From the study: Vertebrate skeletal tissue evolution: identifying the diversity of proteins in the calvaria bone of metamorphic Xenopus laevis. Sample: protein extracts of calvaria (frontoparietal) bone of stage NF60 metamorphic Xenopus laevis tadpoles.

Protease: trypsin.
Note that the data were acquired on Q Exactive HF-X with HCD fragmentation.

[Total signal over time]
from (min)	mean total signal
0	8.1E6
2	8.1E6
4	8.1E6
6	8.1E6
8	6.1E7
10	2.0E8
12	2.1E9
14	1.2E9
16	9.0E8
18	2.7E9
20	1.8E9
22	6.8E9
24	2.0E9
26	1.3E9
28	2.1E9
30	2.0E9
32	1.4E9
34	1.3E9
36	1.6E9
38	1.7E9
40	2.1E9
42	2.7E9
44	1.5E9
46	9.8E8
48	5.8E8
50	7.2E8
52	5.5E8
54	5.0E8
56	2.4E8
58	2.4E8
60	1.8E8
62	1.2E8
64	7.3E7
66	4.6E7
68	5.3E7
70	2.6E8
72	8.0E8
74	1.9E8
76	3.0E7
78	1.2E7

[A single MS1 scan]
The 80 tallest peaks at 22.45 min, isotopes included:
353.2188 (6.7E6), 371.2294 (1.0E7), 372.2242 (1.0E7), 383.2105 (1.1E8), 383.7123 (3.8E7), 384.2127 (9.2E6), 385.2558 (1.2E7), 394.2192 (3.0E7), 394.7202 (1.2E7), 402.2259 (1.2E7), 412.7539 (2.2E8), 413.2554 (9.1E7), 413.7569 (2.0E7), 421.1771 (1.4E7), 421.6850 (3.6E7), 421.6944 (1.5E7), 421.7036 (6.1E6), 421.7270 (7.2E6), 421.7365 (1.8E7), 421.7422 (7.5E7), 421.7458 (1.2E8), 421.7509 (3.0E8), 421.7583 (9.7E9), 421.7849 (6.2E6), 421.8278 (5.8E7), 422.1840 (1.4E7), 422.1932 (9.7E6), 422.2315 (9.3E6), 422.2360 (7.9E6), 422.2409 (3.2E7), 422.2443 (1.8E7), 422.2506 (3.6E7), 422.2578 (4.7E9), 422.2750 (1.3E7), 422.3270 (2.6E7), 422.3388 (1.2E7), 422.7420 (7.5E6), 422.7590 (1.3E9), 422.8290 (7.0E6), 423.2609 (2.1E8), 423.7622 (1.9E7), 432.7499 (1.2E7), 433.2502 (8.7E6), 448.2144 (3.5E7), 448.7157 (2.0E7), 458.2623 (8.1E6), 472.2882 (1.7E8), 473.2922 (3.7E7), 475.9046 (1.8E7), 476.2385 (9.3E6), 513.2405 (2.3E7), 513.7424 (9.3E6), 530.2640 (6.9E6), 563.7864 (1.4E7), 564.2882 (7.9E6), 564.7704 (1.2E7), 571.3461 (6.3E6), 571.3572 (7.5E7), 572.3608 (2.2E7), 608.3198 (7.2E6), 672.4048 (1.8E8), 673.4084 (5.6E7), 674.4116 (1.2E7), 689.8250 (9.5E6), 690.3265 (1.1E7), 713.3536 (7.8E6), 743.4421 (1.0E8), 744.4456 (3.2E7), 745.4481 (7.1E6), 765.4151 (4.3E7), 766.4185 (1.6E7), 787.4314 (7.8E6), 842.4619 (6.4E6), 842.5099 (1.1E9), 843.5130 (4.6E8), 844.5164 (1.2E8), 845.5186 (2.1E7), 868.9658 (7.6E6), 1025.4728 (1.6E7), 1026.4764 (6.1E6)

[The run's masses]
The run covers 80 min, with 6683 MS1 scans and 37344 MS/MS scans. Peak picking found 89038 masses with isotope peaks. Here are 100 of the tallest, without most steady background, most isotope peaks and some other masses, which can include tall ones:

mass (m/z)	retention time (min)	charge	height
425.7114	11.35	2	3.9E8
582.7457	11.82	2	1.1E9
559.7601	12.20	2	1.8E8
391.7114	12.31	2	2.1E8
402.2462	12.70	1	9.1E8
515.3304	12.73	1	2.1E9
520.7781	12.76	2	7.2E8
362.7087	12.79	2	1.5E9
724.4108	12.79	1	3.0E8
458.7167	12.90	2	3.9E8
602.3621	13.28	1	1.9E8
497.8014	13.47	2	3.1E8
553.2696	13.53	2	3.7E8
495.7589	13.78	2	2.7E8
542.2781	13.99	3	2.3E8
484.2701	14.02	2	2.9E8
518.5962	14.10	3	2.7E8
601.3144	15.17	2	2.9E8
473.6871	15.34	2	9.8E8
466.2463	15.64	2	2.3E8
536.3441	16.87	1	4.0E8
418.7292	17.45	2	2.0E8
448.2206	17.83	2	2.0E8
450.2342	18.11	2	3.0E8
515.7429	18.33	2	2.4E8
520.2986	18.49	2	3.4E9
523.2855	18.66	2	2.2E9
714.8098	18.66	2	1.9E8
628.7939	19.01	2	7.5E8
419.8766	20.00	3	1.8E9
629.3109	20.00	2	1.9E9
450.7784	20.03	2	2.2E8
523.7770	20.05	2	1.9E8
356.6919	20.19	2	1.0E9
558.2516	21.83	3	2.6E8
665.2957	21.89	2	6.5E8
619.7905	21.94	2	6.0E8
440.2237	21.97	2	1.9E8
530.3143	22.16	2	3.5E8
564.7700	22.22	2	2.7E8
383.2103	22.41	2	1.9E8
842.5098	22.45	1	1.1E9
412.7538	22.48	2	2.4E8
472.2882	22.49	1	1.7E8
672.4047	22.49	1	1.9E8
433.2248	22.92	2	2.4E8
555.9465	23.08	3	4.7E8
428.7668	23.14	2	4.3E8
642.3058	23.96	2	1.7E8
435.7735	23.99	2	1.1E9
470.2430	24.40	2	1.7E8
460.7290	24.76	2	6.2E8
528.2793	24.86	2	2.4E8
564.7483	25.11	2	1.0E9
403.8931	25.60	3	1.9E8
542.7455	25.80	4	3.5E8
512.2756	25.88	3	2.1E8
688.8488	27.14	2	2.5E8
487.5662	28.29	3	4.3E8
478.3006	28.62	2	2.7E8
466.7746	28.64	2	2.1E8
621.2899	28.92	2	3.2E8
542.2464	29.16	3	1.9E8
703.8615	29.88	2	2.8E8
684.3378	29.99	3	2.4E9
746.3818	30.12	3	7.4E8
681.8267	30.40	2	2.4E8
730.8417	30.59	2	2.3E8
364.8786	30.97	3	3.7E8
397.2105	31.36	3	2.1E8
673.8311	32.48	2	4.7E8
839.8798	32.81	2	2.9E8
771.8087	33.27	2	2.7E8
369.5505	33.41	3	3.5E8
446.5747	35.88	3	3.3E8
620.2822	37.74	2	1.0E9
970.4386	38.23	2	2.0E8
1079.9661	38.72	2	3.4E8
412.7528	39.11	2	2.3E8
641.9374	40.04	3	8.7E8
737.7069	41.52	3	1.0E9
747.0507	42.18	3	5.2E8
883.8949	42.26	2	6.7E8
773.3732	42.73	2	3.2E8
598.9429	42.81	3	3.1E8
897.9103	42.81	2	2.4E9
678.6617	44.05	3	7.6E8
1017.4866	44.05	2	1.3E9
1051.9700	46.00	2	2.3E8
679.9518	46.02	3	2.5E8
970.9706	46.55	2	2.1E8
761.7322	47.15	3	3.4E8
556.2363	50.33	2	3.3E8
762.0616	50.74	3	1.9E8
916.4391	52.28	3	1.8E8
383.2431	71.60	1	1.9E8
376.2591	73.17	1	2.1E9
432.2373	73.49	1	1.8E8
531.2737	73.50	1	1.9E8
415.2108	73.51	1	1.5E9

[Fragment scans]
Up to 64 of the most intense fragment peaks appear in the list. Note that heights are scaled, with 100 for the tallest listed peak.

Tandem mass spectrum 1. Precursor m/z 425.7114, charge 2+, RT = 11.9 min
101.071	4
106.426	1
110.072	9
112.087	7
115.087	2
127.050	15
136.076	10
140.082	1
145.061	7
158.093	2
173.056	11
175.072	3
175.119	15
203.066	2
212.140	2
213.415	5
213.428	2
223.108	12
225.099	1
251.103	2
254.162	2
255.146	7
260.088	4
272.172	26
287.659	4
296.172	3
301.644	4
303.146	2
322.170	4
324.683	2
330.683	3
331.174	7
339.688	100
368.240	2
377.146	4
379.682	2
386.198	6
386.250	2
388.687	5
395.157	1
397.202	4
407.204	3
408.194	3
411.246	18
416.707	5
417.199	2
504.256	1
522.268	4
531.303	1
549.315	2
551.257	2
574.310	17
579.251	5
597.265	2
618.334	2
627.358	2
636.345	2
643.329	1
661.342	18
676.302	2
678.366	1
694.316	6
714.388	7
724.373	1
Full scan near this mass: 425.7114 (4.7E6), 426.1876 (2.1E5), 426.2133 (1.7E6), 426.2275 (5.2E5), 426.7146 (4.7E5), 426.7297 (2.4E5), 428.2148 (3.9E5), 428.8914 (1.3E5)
Fragment assignments:
* 175.119 = y1+
* 272.172 = y2+
* 296.172 = y4++
* 678.366 = y5+
* 339.688 = y5++
* 397.202 = y6++
* 173.056 = b2+
* 260.088 = b3+
* 579.251 = b5+
* 676.302 = b6+
* 158.093 = y1-NH3+
* 254.162 = y2-H2O+
* 255.146 = y2-NH3+
* 411.246 = y3-NH3+
* 574.310 = y4-NH3+
* 287.659 = y4-NH3++
* 661.342 = y5-NH3+
* 330.683 = y5-H2O++
* 331.174 = y5-NH3++
* 388.687 = y6-NH3++
* 145.061 = a2+
* 551.257 = a5+
* 416.707 = precursor-H2O++
* 417.199 = precursor-NH3++
* 175.072 = int(DS-CO)
* 203.066 = int(DS)
* 223.108 = int(SY-CO)
* 251.103 = int(SY)
* 407.204 = int(SYR)
* 504.256 = int(SYRP)
* 112.087 = Imm-R-NH3
* 136.076 = Imm-Y
Rank 1: GDSYRPR (confidence 0.98)
Source protein: Uncharacterized protein (XELAEV_18005801mg, A0A974DXY8)

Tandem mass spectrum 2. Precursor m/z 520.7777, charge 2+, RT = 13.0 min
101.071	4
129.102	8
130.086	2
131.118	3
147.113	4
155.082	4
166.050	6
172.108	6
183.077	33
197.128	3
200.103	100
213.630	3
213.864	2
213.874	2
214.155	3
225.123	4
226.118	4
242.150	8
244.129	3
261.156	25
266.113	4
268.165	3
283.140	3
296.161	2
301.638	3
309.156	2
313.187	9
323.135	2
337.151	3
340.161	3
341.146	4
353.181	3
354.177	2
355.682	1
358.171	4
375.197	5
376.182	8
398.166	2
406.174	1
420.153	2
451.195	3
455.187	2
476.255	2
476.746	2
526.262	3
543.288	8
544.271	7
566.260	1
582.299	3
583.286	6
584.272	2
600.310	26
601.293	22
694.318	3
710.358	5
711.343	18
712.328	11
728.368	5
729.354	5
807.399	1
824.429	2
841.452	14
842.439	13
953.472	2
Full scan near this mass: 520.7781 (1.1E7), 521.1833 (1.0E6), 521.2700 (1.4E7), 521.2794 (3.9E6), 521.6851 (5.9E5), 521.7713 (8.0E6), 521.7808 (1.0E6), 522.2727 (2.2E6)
Fragment assignments:
* 147.113 = y1+
* 261.156 = y2+
* 375.197 = y3+
* 543.288 = y5+
* 600.310 = y6+
* 728.368 = y7+
* 841.452 = y8+
* 200.103 = b2+
* 313.187 = b3+
* 129.102 = y1-H2O+
* 130.086 = y1-NH3+
* 244.129 = y2-NH3+
* 358.171 = y3-NH3+
* 526.262 = y5-NH3+
* 583.286 = y6-NH3+
* 711.343 = y7-NH3+
* 824.429 = y8-NH3+
* 476.746 = y9-NH3++
* 183.077 = b2-NH3+
* 296.161 = b3-NH3+
* 172.108 = a2+
* 155.082 = int(GP)
* 214.155 = int(QI-CO)
* 226.118 = int(GPA)
* 242.150 = int(QI)
* 283.140 = int(QGP)
* 340.161 = int(GPAN)
* 354.177 = int(QGPA)
* 101.071 = Imm-Q
Rank 1: AQIQGPANNK (confidence 0.99)
Source protein: Alpha-2-HS-glycoprotein L homeolog precursor (MGC116429, Q4KLF4)

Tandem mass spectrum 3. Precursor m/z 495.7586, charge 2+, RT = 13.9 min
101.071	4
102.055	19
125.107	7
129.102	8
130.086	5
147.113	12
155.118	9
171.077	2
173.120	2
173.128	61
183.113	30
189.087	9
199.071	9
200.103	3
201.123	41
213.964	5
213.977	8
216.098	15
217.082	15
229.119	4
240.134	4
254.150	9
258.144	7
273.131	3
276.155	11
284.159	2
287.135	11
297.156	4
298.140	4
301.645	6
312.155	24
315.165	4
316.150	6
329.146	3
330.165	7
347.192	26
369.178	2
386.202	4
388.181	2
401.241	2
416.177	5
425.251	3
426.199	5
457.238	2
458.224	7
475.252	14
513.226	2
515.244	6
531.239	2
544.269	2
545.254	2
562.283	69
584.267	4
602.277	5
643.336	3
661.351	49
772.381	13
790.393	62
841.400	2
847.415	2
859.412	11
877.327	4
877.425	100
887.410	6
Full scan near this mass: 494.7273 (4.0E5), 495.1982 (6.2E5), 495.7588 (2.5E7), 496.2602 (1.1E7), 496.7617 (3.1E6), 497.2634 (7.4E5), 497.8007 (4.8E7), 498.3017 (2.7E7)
Fragment assignments:
* 147.113 = y1+
* 276.155 = y2+
* 347.192 = y3+
* 475.252 = y4+
* 562.283 = y5+
* 661.351 = y6+
* 790.393 = y7+
* 877.425 = y8+
* 201.123 = b2+
* 330.165 = b3+
* 129.102 = y1-H2O+
* 130.086 = y1-NH3+
* 258.144 = y2-H2O+
* 457.238 = y4-H2O+
* 458.224 = y4-NH3+
* 544.269 = y5-H2O+
* 545.254 = y5-NH3+
* 273.131 = y5-NH3++
* 643.336 = y6-H2O+
* 772.381 = y7-H2O+
* 859.412 = y8-H2O+
* 183.113 = b2-H2O+
* 312.155 = b3-H2O+
* 173.128 = a2+
* 189.087 = int(SE-CO)
* 199.071 = int(SE-H2O)
* 200.103 = int(QA)
* 216.098 = int(SQ)
* 217.082 = int(SE)
* 229.119 = int(EV)
* 287.135 = int(SQA)
* 297.156 = int(VSQ-H2O)
* 298.140 = int(SEV-H2O)
* 315.165 = int(VSQ)
* 316.150 = int(SEV)
* 329.146 = int(QAE)
* 386.202 = int(VSQA)
* 416.177 = int(SQAE)
* 101.071 = Imm-Q
* 102.055 = Imm-E
Rank 1: LSEVSQAEK (confidence 0.99)
Source protein: a variant or close relative of Vitamin K-dependent protein C (XELAEV_18029874mg, A0A974HI22)

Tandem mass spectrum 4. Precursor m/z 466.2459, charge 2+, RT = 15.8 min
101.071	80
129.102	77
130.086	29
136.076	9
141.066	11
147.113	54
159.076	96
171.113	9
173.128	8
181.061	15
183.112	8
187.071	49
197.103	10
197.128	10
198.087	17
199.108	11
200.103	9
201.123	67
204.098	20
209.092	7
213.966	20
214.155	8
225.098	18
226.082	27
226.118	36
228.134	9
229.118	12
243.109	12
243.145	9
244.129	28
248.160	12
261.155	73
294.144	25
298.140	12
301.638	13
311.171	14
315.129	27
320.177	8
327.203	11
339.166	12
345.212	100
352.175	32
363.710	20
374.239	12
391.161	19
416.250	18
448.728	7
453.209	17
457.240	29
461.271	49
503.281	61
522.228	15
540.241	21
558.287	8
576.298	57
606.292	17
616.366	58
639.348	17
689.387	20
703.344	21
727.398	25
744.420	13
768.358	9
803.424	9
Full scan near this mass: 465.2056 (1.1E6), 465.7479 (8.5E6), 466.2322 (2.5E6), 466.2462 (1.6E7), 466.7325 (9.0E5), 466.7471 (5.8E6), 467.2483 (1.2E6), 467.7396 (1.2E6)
Fragment assignments:
* 147.113 = y1+
* 261.155 = y2+
* 374.239 = y3+
* 461.271 = y4+
* 576.298 = y5+
* 689.387 = y6+
* 803.424 = y7+
* 243.109 = b2+
* 129.102 = y1-H2O+
* 130.086 = y1-NH3+
* 243.145 = y2-H2O+
* 244.129 = y2-NH3+
* 558.287 = y5-H2O+
* 225.098 = b2-H2O+
* 226.082 = b2-NH3+
* 339.166 = b3-NH3+
* 453.209 = b4-H2O+
* 540.241 = b5-H2O+
* 768.358 = b7-NH3+
* 101.071 = a1+
* 457.240 = precursor-H2O++
Rank 1: QNLDSINK (confidence 0.99)
Source protein: Alpha-2-antiplasmin isoform X1 (serpinf2.L, A0A1L8HD88)

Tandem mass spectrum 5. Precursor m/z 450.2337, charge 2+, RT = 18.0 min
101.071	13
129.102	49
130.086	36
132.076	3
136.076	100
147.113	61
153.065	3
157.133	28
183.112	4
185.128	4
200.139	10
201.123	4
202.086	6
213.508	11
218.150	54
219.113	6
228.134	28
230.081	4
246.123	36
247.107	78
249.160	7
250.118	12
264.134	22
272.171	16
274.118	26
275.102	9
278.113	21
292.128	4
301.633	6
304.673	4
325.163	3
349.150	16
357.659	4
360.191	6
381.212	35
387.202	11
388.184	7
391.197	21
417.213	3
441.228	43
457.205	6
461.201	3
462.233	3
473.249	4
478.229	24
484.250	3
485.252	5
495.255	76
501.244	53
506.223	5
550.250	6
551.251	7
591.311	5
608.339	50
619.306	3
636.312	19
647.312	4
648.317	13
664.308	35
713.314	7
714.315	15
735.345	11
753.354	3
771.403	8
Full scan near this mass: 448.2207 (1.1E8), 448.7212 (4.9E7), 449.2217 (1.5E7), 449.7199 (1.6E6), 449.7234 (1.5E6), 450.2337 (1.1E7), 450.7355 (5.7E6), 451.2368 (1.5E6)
Fragment assignments:
* 147.113 = y1+
* 218.150 = y2+
* 381.212 = y3+
* 495.255 = y4+
* 608.339 = y5+
* 304.673 = y5++
* 771.403 = y6+
* 292.128 = b2+
* 753.354 = b6+
* 129.102 = y1-H2O+
* 130.086 = y1-NH3+
* 200.139 = y2-H2O+
* 201.123 = y2-NH3+
* 478.229 = y4-NH3+
* 591.311 = y5-NH3+
* 274.118 = b2-H2O+
* 275.102 = b2-NH3+
* 387.202 = b3-H2O+
* 388.184 = b3-NH3+
* 501.244 = b4-H2O+
* 664.308 = b5-H2O+
* 735.345 = b6-H2O+
* 101.071 = a1+
* 264.134 = a2+
* 441.228 = precursor-H2O++
* 228.134 = int(IN)
* 250.118 = int(NY-CO)
* 278.113 = int(NY)
* 349.150 = int(NYA)
* 391.197 = int(YIN)
* 462.233 = int(INYA)
* 136.076 = Imm-Y
Rank 1: QYINYAK (confidence 0.99)
Source protein: Integrin-binding sialoprotein (ibsp.L, B3SXQ6)

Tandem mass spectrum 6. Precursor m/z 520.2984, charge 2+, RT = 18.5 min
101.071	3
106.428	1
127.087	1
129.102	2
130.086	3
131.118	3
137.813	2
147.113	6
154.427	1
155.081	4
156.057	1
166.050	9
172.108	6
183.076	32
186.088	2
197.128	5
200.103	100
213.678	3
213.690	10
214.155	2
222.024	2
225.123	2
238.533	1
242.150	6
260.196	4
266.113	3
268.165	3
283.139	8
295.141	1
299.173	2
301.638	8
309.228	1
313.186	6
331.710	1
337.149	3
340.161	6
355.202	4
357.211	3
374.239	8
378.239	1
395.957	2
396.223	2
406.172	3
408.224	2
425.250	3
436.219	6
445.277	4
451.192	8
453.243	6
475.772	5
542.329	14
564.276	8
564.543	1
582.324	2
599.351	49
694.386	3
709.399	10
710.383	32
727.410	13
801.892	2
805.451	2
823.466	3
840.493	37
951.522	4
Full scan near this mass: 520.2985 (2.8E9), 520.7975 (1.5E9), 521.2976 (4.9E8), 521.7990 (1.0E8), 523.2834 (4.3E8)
Fragment assignments:
* 147.113 = y1+
* 260.196 = y2+
* 374.239 = y3+
* 445.277 = y4+
* 542.329 = y5+
* 599.351 = y6+
* 727.410 = y7+
* 840.493 = y8+
* 200.103 = b2+
* 313.186 = b3+
* 129.102 = y1-H2O+
* 130.086 = y1-NH3+
* 357.211 = y3-NH3+
* 582.324 = y6-NH3+
* 710.383 = y7-NH3+
* 823.466 = y8-NH3+
* 951.522 = y9-NH3+
* 183.076 = b2-NH3+
* 172.108 = a2+
* 127.087 = int(GP-CO)
* 155.081 = int(GP)
* 186.088 = int(QG)
* 214.155 = int(QI-CO)
* 242.150 = int(QI)
* 283.139 = int(QGP)
* 299.173 = int(IQG)
* 340.161 = int(GPAN)
* 396.223 = int(IQGP)
* 101.071 = Imm-Q
Rank 1: AQIQGPANIK (confidence 0.99)
Source protein: Cystatin fetuin-A-type domain-containing protein (XELAEV_18029649mg, A0A974CTW0)

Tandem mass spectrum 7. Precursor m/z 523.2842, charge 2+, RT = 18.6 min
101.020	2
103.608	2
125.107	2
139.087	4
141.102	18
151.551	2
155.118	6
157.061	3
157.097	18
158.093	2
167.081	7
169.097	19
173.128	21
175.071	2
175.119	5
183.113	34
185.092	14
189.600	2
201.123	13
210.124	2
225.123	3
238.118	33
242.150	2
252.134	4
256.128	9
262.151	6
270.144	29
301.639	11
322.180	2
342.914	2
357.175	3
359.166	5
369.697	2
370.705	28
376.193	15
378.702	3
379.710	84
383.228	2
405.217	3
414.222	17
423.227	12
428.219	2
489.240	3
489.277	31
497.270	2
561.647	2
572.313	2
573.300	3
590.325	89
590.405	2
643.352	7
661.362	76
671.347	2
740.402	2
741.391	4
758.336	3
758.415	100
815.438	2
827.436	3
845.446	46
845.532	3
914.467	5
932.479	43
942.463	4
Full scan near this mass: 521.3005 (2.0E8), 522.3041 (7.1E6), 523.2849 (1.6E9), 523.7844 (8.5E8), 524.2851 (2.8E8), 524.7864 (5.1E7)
Fragment assignments:
* 175.119 = y1+
* 262.151 = y2+
* 376.193 = y3+
* 489.277 = y4+
* 590.325 = y5+
* 661.362 = y6+
* 758.415 = y7+
* 379.710 = y7++
* 845.446 = y8+
* 423.227 = y8++
* 932.479 = y9+
* 201.123 = b2+
* 158.093 = y1-NH3+
* 359.166 = y3-NH3+
* 572.313 = y5-H2O+
* 573.300 = y5-NH3+
* 643.352 = y6-H2O+
* 322.180 = y6-H2O++
* 740.402 = y7-H2O+
* 741.391 = y7-NH3+
* 370.705 = y7-H2O++
* 827.436 = y8-H2O+
* 414.222 = y8-H2O++
* 914.467 = y9-H2O+
* 183.113 = b2-H2O+
* 270.144 = b3-H2O+
* 173.128 = a2+
* 141.102 = int(PA-CO)
* 157.061 = int(SS-H2O)
* 157.097 = int(SP-CO)
* 167.081 = int(SP-H2O)
* 169.097 = int(PA)
* 175.071 = int(SS)
* 185.092 = int(SP)
* 238.118 = int(SPA-H2O)
* 256.128 = int(SPA)
* 357.175 = int(SPAT)
* 383.228 = int(PATL)
* 497.270 = int(PATLN)
Rank 1: LSSPATLNSR (confidence 0.99)
Source protein: Trypsin (P00761, Sus scrofa), a common contaminant

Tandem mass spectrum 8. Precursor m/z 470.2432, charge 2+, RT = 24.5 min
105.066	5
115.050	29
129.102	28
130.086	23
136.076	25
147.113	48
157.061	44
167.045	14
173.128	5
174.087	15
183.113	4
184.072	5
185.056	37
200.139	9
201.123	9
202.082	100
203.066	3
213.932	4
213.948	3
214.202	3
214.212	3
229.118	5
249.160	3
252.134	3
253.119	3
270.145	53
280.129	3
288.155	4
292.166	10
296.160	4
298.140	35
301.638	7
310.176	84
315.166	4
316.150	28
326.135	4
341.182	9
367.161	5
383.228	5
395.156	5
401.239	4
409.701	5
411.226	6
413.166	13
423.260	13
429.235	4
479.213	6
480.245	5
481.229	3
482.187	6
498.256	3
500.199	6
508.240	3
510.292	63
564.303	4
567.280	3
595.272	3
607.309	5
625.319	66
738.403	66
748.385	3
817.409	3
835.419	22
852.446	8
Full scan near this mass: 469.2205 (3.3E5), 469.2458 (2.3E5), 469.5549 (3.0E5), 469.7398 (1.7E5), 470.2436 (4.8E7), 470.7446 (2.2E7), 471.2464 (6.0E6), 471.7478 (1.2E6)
Fragment assignments:
* 147.113 = y1+
* 310.176 = y2+
* 423.260 = y3+
* 510.292 = y4+
* 625.319 = y5+
* 738.403 = y6+
* 852.446 = y7+
* 202.082 = b2+
* 315.166 = b3+
* 129.102 = y1-H2O+
* 130.086 = y1-NH3+
* 292.166 = y2-H2O+
* 607.309 = y5-H2O+
* 835.419 = y7-NH3+
* 184.072 = b2-H2O+
* 185.056 = b2-NH3+
* 298.140 = b3-NH3+
* 413.166 = b4-NH3+
* 500.199 = b5-NH3+
* 174.087 = a2+
* 173.128 = int(SL-CO)
* 183.113 = int(SL-H2O)
* 201.123 = int(SL)
* 203.066 = int(DS)
* 229.118 = int(LD)
* 316.150 = int(LDS)
* 429.235 = int(LDSL)
* 479.213 = int(DSLY)
* 136.076 = Imm-Y
Rank 1: SNLDSLYK (confidence 0.99)
Source protein: Apolipoprotein A-I precursor (apoa1.S, Q7SZA1)

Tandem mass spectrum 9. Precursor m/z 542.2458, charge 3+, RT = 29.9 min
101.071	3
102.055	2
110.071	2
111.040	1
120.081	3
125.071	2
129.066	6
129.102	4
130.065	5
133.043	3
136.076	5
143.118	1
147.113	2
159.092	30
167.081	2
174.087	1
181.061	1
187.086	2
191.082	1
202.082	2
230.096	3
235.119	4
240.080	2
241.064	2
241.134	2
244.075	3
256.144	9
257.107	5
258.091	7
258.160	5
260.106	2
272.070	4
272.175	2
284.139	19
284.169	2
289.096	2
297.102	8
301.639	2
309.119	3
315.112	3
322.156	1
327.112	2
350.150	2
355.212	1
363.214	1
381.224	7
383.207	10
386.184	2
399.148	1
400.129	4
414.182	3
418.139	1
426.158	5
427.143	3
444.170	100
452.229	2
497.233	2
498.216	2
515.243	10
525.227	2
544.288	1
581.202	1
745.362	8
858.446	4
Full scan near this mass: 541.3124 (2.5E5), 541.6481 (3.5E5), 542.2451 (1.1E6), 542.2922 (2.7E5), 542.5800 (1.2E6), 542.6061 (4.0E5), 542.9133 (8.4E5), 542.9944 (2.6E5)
Fragment assignments:
* 147.113 = y1+
* 284.169 = y2+
* 381.224 = y3+
* 544.288 = y4+
* 745.362 = y6+
* 858.446 = y7+
* 418.139 = b3+
* 581.202 = b4+
* 129.102 = y1-H2O+
* 363.214 = y3-H2O+
* 272.070 = b2-H2O+
* 400.129 = b3-H2O+
* 102.055 = a1+
* 101.071 = Imm-Q
* 110.071 = Imm-H
* 133.043 = Imm-C(cam)
* 136.076 = Imm-Y
* 159.092 = Imm-W
Rank 1: EC(+57.02)QYWISNYPHK (confidence 0.99)
Source protein: Prothrombin (f2.L, Q4QR53)

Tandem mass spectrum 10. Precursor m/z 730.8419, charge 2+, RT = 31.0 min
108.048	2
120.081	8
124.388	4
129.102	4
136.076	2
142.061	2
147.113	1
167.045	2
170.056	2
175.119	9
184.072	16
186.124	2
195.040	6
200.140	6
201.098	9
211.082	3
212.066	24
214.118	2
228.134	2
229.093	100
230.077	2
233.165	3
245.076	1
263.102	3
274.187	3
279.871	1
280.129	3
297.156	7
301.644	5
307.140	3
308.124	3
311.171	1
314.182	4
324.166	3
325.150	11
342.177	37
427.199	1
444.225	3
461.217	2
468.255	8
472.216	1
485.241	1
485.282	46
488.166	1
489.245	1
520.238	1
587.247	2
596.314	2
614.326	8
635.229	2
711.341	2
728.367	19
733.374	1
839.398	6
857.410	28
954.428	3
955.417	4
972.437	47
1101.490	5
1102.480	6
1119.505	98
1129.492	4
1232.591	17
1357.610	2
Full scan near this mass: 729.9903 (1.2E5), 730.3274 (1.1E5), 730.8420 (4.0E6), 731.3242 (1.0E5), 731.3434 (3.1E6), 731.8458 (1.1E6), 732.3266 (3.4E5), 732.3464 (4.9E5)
Fragment assignments:
* 175.119 = y1+
* 274.187 = y2+
* 485.282 = y4+
* 614.326 = y5+
* 728.367 = y6+
* 857.410 = y7+
* 972.437 = y8+
* 1119.505 = y9+
* 1232.591 = y10+
* 229.093 = b2+
* 342.177 = b3+
* 489.245 = b4+
* 468.255 = y4-NH3+
* 596.314 = y5-H2O+
* 711.341 = y6-NH3+
* 839.398 = y7-H2O+
* 954.428 = y8-H2O+
* 955.417 = y8-NH3+
* 1101.490 = y9-H2O+
* 1102.480 = y9-NH3+
* 211.082 = b2-H2O+
* 212.066 = b2-NH3+
* 324.166 = b3-H2O+
* 325.150 = b3-NH3+
* 472.216 = b4-NH3+
* 587.247 = b5-NH3+
* 201.098 = a2+
* 314.182 = a3+
* 186.124 = int(NV-CO)
* 200.140 = int(NI-CO)
* 214.118 = int(NV)
* 228.134 = int(NI)
* 245.076 = int(DE)
* 263.102 = int(FD)
* 311.171 = int(PNV)
* 488.166 = int(DENE)
* 120.081 = Imm-F
Rank 1: NNIFDENEPNVR (confidence 0.99)
Source protein: coagulation factor Xa (f10.L, Q6PAG2)

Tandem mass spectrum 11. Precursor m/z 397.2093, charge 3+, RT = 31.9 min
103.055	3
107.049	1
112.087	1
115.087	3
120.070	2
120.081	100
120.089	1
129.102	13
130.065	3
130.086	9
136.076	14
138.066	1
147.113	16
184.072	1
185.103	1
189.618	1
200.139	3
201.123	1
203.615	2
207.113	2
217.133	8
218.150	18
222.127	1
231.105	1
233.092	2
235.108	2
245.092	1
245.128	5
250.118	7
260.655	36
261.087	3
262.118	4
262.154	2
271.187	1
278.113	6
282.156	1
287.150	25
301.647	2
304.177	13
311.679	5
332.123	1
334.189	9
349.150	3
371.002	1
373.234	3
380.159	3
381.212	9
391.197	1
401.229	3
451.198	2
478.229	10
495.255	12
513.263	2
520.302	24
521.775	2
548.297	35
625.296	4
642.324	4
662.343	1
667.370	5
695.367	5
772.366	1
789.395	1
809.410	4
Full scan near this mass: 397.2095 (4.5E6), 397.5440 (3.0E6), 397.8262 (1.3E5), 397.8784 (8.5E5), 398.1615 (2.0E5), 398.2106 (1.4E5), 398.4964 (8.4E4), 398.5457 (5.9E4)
Fragment assignments:
* 147.113 = y1+
* 218.150 = y2+
* 381.212 = y3+
* 495.255 = y4+
* 642.324 = y5+
* 789.395 = y6+
* 521.775 = y8++
* 304.177 = b2+
* 401.229 = b3+
* 548.297 = b4+
* 695.367 = b5+
* 809.410 = b6+
* 129.102 = y1-H2O+
* 130.086 = y1-NH3+
* 200.139 = y2-H2O+
* 201.123 = y2-NH3+
* 478.229 = y4-NH3+
* 625.296 = y5-NH3+
* 772.366 = y6-NH3+
* 287.150 = b2-NH3+
* 373.234 = a3+
* 520.302 = a4+
* 667.370 = a5+
* 207.113 = int(YA-CO)
* 217.133 = int(PF-CO)
* 235.108 = int(YA)
* 245.128 = int(PF)
* 250.118 = int(NY-CO)
* 262.118 = int(FN)
* 278.113 = int(NY)
* 349.150 = int(NYA)
* 112.087 = Imm-R-NH3
* 120.081 = Imm-F
* 136.076 = Imm-Y
Rank 1: FRPFFNYAK (confidence 0.99)
Source protein: Bone sialoprotein 2 (ibsp.S, A0A1L8HME4)

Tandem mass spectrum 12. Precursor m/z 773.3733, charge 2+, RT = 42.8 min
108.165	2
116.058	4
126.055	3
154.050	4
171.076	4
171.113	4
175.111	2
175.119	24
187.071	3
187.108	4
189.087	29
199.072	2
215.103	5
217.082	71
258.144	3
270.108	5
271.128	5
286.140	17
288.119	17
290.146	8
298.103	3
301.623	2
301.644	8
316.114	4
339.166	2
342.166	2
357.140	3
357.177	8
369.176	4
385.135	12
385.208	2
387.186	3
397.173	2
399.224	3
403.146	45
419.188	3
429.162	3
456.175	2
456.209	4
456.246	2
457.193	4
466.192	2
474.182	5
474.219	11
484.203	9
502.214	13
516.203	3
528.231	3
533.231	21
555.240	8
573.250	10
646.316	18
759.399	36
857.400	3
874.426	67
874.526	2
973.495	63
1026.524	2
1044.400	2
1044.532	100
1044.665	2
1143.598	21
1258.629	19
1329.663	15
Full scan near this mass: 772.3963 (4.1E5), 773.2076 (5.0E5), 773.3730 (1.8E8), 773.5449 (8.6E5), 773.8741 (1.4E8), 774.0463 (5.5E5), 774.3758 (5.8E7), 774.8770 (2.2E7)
Fragment assignments:
* 175.119 = y1+
* 290.146 = y2+
* 419.188 = y3+
* 533.231 = y4+
* 646.316 = y5+
* 759.399 = y6+
* 874.426 = y7+
* 973.495 = y8+
* 1044.532 = y9+
* 1143.598 = y10+
* 1258.629 = y11+
* 1329.663 = y12+
* 217.082 = b2+
* 288.119 = b3+
* 403.146 = b4+
* 502.214 = b5+
* 573.250 = b6+
* 516.203 = y4-NH3+
* 857.400 = y7-NH3+
* 1026.524 = y9-H2O+
* 199.072 = b2-H2O+
* 270.108 = b3-H2O+
* 385.135 = b4-H2O+
* 484.203 = b5-H2O+
* 555.240 = b6-H2O+
* 189.087 = a2+
* 474.219 = a5+
* 171.113 = int(VA)
* 187.071 = int(AD)
* 187.108 = int(DV-CO)
* 215.103 = int(DV)
* 286.140 = int(ADV)
* 298.103 = int(EAD-H2O)
* 316.114 = int(EAD)
* 339.166 = int(INE-H2O)
* 357.177 = int(INE)
* 385.208 = int(DVAV)
* 399.224 = int(AVDL)
* 456.246 = int(DLIN)
Rank 1: SEADVAVDLINEDR (confidence 0.99)
Source protein: Fetuin-B (hrg.L, A0A1L8G9Z5)

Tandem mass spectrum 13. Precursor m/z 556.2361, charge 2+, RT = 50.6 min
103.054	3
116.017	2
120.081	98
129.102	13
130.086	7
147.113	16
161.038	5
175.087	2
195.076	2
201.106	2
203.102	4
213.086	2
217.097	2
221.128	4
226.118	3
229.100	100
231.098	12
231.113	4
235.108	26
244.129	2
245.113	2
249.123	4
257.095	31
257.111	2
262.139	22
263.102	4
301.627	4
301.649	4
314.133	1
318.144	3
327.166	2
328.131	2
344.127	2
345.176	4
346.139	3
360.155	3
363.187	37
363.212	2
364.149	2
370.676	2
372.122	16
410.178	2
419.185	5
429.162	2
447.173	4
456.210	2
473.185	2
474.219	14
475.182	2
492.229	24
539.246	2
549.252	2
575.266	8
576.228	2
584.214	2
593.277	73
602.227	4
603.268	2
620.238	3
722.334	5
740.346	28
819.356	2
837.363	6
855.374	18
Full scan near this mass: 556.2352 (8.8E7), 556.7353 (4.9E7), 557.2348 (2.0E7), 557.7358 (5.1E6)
Fragment assignments:
* 147.113 = y1+
* 262.139 = y2+
* 363.187 = y3+
* 492.229 = y4+
* 593.277 = y5+
* 740.346 = y6+
* 370.676 = y6++
* 855.374 = y7+
* 257.095 = b2+
* 372.122 = b3+
* 620.238 = b5+
* 129.102 = y1-H2O+
* 130.086 = y1-NH3+
* 244.129 = y2-H2O+
* 245.113 = y2-NH3+
* 345.176 = y3-H2O+
* 474.219 = y4-H2O+
* 575.266 = y5-H2O+
* 722.334 = y6-H2O+
* 837.363 = y7-H2O+
* 419.185 = y7-H2O++
* 602.227 = b5-H2O+
* 116.017 = a1+
* 229.100 = a2+
* 344.127 = a3+
* 203.102 = int(TE-CO)
* 213.086 = int(TE-H2O)
* 221.128 = int(FT-CO)
* 231.098 = int(TE)
* 231.113 = int(FT-H2O)
* 235.108 = int(DF-CO)
* 249.123 = int(FT)
* 263.102 = int(DF)
* 346.139 = int(DFT-H2O)
* 364.149 = int(DFT)
* 447.173 = int(TETD)
* 120.081 = Imm-F
Rank 1: C(+39.99)LDFTETDK (confidence 0.75)
Source protein: IZUMO1 receptor, JUNO L homeolog precursor (izumo1r.L, Q6GPF7), if the peptide is right

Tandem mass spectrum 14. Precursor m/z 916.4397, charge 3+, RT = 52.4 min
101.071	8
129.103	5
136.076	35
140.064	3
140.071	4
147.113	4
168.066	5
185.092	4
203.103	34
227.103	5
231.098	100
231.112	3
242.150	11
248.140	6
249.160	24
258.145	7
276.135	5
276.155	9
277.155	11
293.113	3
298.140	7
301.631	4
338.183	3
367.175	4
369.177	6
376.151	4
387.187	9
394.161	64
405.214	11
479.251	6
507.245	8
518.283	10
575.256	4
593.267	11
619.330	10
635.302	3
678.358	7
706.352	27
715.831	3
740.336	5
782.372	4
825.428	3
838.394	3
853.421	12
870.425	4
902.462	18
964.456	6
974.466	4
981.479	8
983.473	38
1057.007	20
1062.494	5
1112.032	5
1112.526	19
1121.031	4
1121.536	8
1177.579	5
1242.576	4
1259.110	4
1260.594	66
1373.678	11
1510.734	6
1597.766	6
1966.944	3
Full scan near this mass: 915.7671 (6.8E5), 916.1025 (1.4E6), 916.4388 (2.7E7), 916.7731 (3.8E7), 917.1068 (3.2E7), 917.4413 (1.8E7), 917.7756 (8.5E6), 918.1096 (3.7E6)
Fragment assignments:
* 147.113 = y1+
* 276.155 = y2+
* 203.103 = y3++
* 518.283 = y4+
* 619.330 = y5+
* 902.462 = y7+
* 1062.494 = y8+
* 1260.594 = y10+
* 1373.678 = y11+
* 1510.734 = y12+
* 1597.766 = y13+
* 870.425 = y15++
* 983.473 = y17++
* 1057.007 = y18++
* 1121.031 = y19++
* 1177.579 = y20++
* 1259.110 = y21++
* 231.098 = b2+
* 394.161 = b3+
* 507.245 = b4+
* 635.302 = b5+
* 782.372 = b6+
* 129.103 = y1-H2O+
* 258.145 = y2-H2O+
* 387.187 = y3-H2O+
* 1242.576 = y10-H2O+
* 974.466 = y17-H2O++
* 1112.032 = y19-H2O++
* 1112.526 = y19-NH3++
* 376.151 = b3-H2O+
* 479.251 = a4+
* 227.103 = int(PE)
* 242.150 = int(IQ)
* 248.140 = int(QF-CO)
* 249.160 = int(YI-CO)
* 276.135 = int(QF)
* 277.155 = int(YI)
* 293.113 = int(EY)
* 298.140 = int(PEA)
* 338.183 = int(SHL)
* 367.175 = int(AASH)
* 369.177 = int(PEAA)
* 405.214 = int(YIQ)
* 593.267 = int(PEAASH)
* 101.071 = Imm-Q
* 136.076 = Imm-Y
* 1121.536 = y19++ 13C
Rank 1: TEYIQFPEAASHLPTC(+57.02)PWTIEEK (confidence 0.99)
Source protein: Cystatin domain-containing protein (XELAEV_18029648mg, A0A974HHY9)

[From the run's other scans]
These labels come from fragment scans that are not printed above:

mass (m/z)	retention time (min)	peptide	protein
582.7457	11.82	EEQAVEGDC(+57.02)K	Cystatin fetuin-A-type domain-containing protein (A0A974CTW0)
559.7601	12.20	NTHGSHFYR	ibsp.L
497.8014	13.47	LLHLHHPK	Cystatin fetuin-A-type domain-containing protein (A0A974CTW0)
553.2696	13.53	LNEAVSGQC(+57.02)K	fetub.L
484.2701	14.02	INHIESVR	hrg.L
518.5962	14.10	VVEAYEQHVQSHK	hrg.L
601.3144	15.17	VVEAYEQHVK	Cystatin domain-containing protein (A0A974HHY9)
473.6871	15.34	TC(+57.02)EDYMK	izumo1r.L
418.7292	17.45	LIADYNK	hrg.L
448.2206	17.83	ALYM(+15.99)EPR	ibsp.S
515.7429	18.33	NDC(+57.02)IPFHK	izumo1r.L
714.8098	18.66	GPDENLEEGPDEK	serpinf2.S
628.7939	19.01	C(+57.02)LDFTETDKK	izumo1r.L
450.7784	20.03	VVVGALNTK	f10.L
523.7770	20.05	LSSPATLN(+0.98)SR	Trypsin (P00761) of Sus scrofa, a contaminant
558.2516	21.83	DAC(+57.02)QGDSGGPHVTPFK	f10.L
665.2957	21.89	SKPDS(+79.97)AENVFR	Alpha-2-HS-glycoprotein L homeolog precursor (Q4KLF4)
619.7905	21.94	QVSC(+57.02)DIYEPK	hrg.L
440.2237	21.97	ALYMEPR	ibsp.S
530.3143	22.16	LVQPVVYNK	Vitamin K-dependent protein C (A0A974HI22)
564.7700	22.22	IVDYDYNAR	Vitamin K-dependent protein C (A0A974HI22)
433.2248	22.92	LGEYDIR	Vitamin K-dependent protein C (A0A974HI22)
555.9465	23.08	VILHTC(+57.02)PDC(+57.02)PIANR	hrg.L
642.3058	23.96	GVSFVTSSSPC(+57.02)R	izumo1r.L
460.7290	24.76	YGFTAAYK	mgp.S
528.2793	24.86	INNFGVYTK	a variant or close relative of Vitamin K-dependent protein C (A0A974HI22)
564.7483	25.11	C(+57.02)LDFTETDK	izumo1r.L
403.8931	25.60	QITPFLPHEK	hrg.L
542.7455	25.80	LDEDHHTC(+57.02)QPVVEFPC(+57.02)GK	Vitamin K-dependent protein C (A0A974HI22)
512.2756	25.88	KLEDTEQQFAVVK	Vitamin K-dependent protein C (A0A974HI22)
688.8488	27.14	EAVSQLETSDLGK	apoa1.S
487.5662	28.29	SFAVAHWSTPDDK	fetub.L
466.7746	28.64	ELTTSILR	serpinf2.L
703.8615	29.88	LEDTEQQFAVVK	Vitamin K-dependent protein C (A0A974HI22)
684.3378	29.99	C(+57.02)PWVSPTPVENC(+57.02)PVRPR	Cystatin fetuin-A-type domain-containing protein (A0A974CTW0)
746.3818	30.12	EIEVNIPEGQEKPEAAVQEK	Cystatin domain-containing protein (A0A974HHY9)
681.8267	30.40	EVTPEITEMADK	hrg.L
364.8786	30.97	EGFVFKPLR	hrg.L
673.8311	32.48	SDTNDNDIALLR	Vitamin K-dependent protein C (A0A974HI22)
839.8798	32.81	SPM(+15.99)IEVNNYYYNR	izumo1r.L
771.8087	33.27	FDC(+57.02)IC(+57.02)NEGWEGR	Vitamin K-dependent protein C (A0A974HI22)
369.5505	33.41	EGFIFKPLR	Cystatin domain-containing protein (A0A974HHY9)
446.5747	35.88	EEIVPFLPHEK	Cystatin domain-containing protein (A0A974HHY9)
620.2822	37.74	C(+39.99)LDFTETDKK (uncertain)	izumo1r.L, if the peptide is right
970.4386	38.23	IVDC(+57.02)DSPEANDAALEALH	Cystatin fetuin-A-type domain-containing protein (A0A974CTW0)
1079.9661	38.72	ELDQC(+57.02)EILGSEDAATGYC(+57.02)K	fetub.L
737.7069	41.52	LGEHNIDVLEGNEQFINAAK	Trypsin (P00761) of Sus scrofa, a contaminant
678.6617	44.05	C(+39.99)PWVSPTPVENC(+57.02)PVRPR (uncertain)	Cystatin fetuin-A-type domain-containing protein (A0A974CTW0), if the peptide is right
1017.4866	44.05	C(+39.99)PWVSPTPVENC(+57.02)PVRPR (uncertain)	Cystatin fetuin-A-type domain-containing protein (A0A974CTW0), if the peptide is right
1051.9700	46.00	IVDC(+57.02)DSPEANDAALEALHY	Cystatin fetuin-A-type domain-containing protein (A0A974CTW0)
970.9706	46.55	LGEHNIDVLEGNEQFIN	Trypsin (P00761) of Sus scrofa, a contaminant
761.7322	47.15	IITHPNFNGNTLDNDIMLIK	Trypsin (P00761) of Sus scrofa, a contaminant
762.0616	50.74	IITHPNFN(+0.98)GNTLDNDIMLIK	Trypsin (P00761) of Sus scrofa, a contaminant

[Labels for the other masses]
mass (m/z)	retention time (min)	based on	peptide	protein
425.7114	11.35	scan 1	GDSYRPR	Uncharacterized protein (A0A974DXY8)
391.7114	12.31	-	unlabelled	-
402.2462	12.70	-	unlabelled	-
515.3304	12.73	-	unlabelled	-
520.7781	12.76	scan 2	AQIQGPANNK	Alpha-2-HS-glycoprotein L homeolog precursor (Q4KLF4)
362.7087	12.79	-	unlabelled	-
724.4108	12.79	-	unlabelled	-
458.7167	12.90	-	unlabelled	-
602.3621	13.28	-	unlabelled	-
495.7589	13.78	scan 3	LSEVSQAEK	a variant or close relative of Vitamin K-dependent protein C (A0A974HI22)
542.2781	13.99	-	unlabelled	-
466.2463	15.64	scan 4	QNLDSINK	serpinf2.L
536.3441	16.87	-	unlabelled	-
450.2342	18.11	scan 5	QYINYAK	ibsp.L
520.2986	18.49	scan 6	AQIQGPANIK	Cystatin fetuin-A-type domain-containing protein (A0A974CTW0)
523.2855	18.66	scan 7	LSSPATLNSR	Trypsin (P00761) of Sus scrofa, a contaminant
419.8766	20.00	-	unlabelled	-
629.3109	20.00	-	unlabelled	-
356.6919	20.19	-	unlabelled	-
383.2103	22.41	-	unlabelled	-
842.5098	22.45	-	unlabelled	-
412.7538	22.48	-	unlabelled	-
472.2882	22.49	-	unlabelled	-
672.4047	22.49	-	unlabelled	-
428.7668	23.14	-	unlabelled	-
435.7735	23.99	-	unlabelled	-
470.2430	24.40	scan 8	SNLDSLYK	apoa1.S
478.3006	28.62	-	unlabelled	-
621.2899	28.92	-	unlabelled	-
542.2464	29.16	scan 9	EC(+57.02)QYWISNYPHK	f2.L
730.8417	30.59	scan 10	NNIFDENEPNVR	f10.L
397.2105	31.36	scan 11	FRPFFNYAK	ibsp.S
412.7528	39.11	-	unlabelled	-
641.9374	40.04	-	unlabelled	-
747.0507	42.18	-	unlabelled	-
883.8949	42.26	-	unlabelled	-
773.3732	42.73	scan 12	SEADVAVDLINEDR	hrg.L
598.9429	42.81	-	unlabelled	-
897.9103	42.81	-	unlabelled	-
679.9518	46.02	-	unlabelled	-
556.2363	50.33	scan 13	C(+39.99)LDFTETDK (uncertain)	izumo1r.L, if the peptide is right
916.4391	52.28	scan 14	TEYIQFPEAASHLPTC(+57.02)PWTIEEK	Cystatin domain-containing protein (A0A974HHY9)
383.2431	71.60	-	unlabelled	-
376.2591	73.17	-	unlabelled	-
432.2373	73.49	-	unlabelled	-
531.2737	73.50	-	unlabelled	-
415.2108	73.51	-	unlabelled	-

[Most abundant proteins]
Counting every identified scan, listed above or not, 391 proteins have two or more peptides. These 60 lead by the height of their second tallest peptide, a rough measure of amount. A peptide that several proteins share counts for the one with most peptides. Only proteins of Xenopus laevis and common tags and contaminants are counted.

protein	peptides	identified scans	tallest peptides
Cystatin fetuin-A-type domain-containing protein (XELAEV_18029649mg, A0A974CTW0)	60	302	3.4E9 2.4E9 1.1E9
Trypsin (P00761, Sus scrofa), a common contaminant	43	357	9.7E9 2.2E9 1.0E9
IZUMO1 receptor, JUNO L homeolog precursor (izumo1r.L, Q6GPF7)	32	178	1.0E9 1.0E9 9.8E8
Alpha-2-HS-glycoprotein L homeolog precursor (MGC116429, Q4KLF4)	15	70	7.2E8 6.5E8 3.6E8
Fetuin-B (hrg.L, A0A1L8G9Z5)	66	259	6.0E8 4.7E8 3.7E8
Fetuin-B (fetub.L, A0A1L8GA27)	44	170	4.3E8 3.7E8 3.4E8
Vitamin K-dependent protein C (XELAEV_18029874mg, A0A974HI22)	64	280	4.7E8 3.5E8 3.5E8
Cystatin domain-containing protein (XELAEV_18029648mg, A0A974HHY9)	48	155	7.4E8 3.5E8 3.3E8
coagulation factor Xa (f10.L, Q6PAG2)	39	107	2.6E8 2.3E8 2.2E8
Alpha-2-antiplasmin isoform X1 (serpinf2.L, A0A1L8HD88)	46	106	2.3E8 2.1E8 1.4E8
Bone sialoprotein 2 (ibsp.S, A0A1L8HME4)	17	77	2.1E8 2.0E8 3.1E7
Prothrombin (f2.L, Q4QR53)	59	257	1.9E8 1.8E8 1.1E8
Integrin-binding sialoprotein (ibsp.L, B3SXQ6)	8	32	3.0E8 1.8E8 1.5E8
Apolipoprotein A-I precursor (apoa1.S, Q7SZA1)	34	85	2.5E8 1.7E8 1.7E8
Biglycan (bgn, Q9IB75)	38	95	1.6E8 1.4E8 1.0E8
T-kininogen 1 isoform X1 (kng1.S, A0A8J1KTU5)	28	73	1.6E8 1.3E8 8.3E7
MGC86518 protein (serpinf2.S, Q66IN0)	35	71	1.9E8 1.3E8 9.9E7
Keratin, type II cytoskeletal 1 (KRT1, P04264, Homo sapiens), a common contaminant	50	125	1.5E8 1.1E8 9.1E7
Keratin, type I cytoskeletal 10 (KRT10, P13645, Homo sapiens), a common contaminant	36	75	1.3E8 9.5E7 8.2E7
Vitronectin (vtn.L, C5H606)	29	82	1.2E8 9.1E7 8.1E7
Vitamin K-dependent protein Z (proz.L, A0A1L8HH14)	27	78	9.6E7 8.9E7 7.6E7
Decorin (dcn.L, Q66J59)	36	107	1.1E8 8.2E7 7.4E7
Matrix Gla protein (mgp.S, A0A974D2Q9)	13	44	6.2E8 8.0E7 1.8E7
SPARC (sparc, P36378)	20	62	1.3E8 7.8E7 6.1E7
Apolipoprotein A-I L homeolog precursor (apoa1.L, Q7ZYS5)	15	36	8.0E7 7.8E7 5.6E7
Apolipoprotein A-IV (LOC494693, Q640E4)	40	102	7.7E7 7.4E7 5.8E7
Prothrombin (f2.S, Q6DFJ5)	30	89	8.3E7 6.4E7 4.9E7
Follistatin-related protein 1 (xFRP, Q7ZY42)	30	78	1.1E8 6.2E7 3.7E7
Serpin domain-containing protein (XELAEV_18007679mg, A0A974I4Y9)	27	62	6.9E7 5.8E7 5.3E7
Coagulation factor VII (XELAEV_18015590mg, A0A974DIP7)	19	45	5.6E7 5.4E7 5.1E7
Peptidyl-prolyl cis-trans isomerase (ppib.S, Q5XGR3)	25	77	7.7E7 5.3E7 3.6E7
Osteomodulin (LOC108714577, A0A8J0V3M4)	21	69	7.6E7 5.3E7 3.5E7
Dentin matrix acidic phosphoprotein 1 (LOC108706126, A0A8J0UA39)	21	52	6.4E7 5.1E7 4.1E7
Albumin (ALB, P02769, Bos taurus), a common contaminant	57	154	5.3E7 5.0E7 4.9E7
SPARC (sparc.S, Q7ZXF8)	12	58	4.8E7 4.8E7 2.7E7
Vitamin K-dependent protein C (proc.L, A0A8J0VAB2)	22	61	9.5E7 4.7E7 3.9E7
Apolipoprotein C-I (apoc1.L, A0A1L8FN76)	7	22	7.3E7 4.6E7 1.9E7
Collagen alpha-1(XI) chain isoform X5 (col11a1.L, A0A8J1MXJ6)	47	89	4.7E7 4.2E7 2.9E7
Lumican (lum.S, A0A974DB16)	16	66	6.9E7 4.2E7 3.6E7
Mimecan (ogn.S, Q66KZ5)	22	46	5.4E7 4.2E7 3.5E7
Coagulation factor IX (f9.S, A4VCE8)	28	71	5.1E7 4.1E7 3.7E7
Collagen alpha-1(II) chain (col2a1b, Q7ZTM4)	25	58	5.9E7 4.1E7 3.4E7
Keratin, type II cytoskeletal 2 epidermal (KRT2, P35908, Homo sapiens), a common contaminant	35	68	4.2E7 4.0E7 3.9E7
Transthyretin (ttr, B7ZS96)	7	14	6.1E7 3.7E7 2.8E7
Fibrillar collagen NC1 domain-containing protein (XELAEV_18042426mg, A0A974H606)	36	83	3.5E7 3.4E7 3.1E7
Insulin-like growth factor-binding protein 5 (igfbp5, Q90WV8)	21	72	4.1E7 3.1E7 2.6E7
Apolipoprotein A-IV (apoa4.S, Q6P7H6)	19	49	3.8E7 3.0E7 2.8E7
Basement membrane-specific heparan sulfate proteoglycan core protein (hspg2.L, A0A8J1L8G7)	16	37	4.2E7 3.0E7 2.6E7
Albumin B (alb-b, P14872)	36	76	3.3E7 2.7E7 2.0E7
Keratin, type I cytoskeletal 9 (KRT9, P35527, Homo sapiens), a common contaminant	27	72	3.4E7 2.5E7 2.5E7
Uncharacterized protein LOC108704227 (LOC108704227, A0A8J0U4U7)	14	28	2.9E7 2.5E7 1.6E7
Uncharacterized protein (XELAEV_18005805mg, A0A974I303)	32	62	3.0E7 2.4E7 2.4E7
Endoplasmic reticulum chaperone BiP (hspa5, Q91883)	41	88	2.8E7 2.1E7 2.0E7
Vitamin K-dependent protein S (XELAEV_18014251mg, A0A974DFS0)	28	58	3.0E7 2.1E7 1.5E7
Collagen alpha-1(II) chain (col1a1.L, A0A1L8ESC0)	62	122	2.1E7 2.0E7 1.7E7
Kininogen 1 L homeolog precursor (kng1.L, Q5XKA7)	15	36	3.1E7 2.0E7 1.7E7
Retinol-binding protein 4 (rbp4, P06172)	16	34	2.0E7 2.0E7 1.6E7
Chromogranin-A (Q566G8)	15	27	2.3E7 2.0E7 1.2E7
Thrombospondin-2 (thbs2.S, A0A974HHB2)	37	89	1.9E7 1.9E7 8.9E6
Amyloid-beta A4 protein (XELAEV_18014267mg, A0A974HV50)	32	65	2.1E7 1.9E7 1.4E7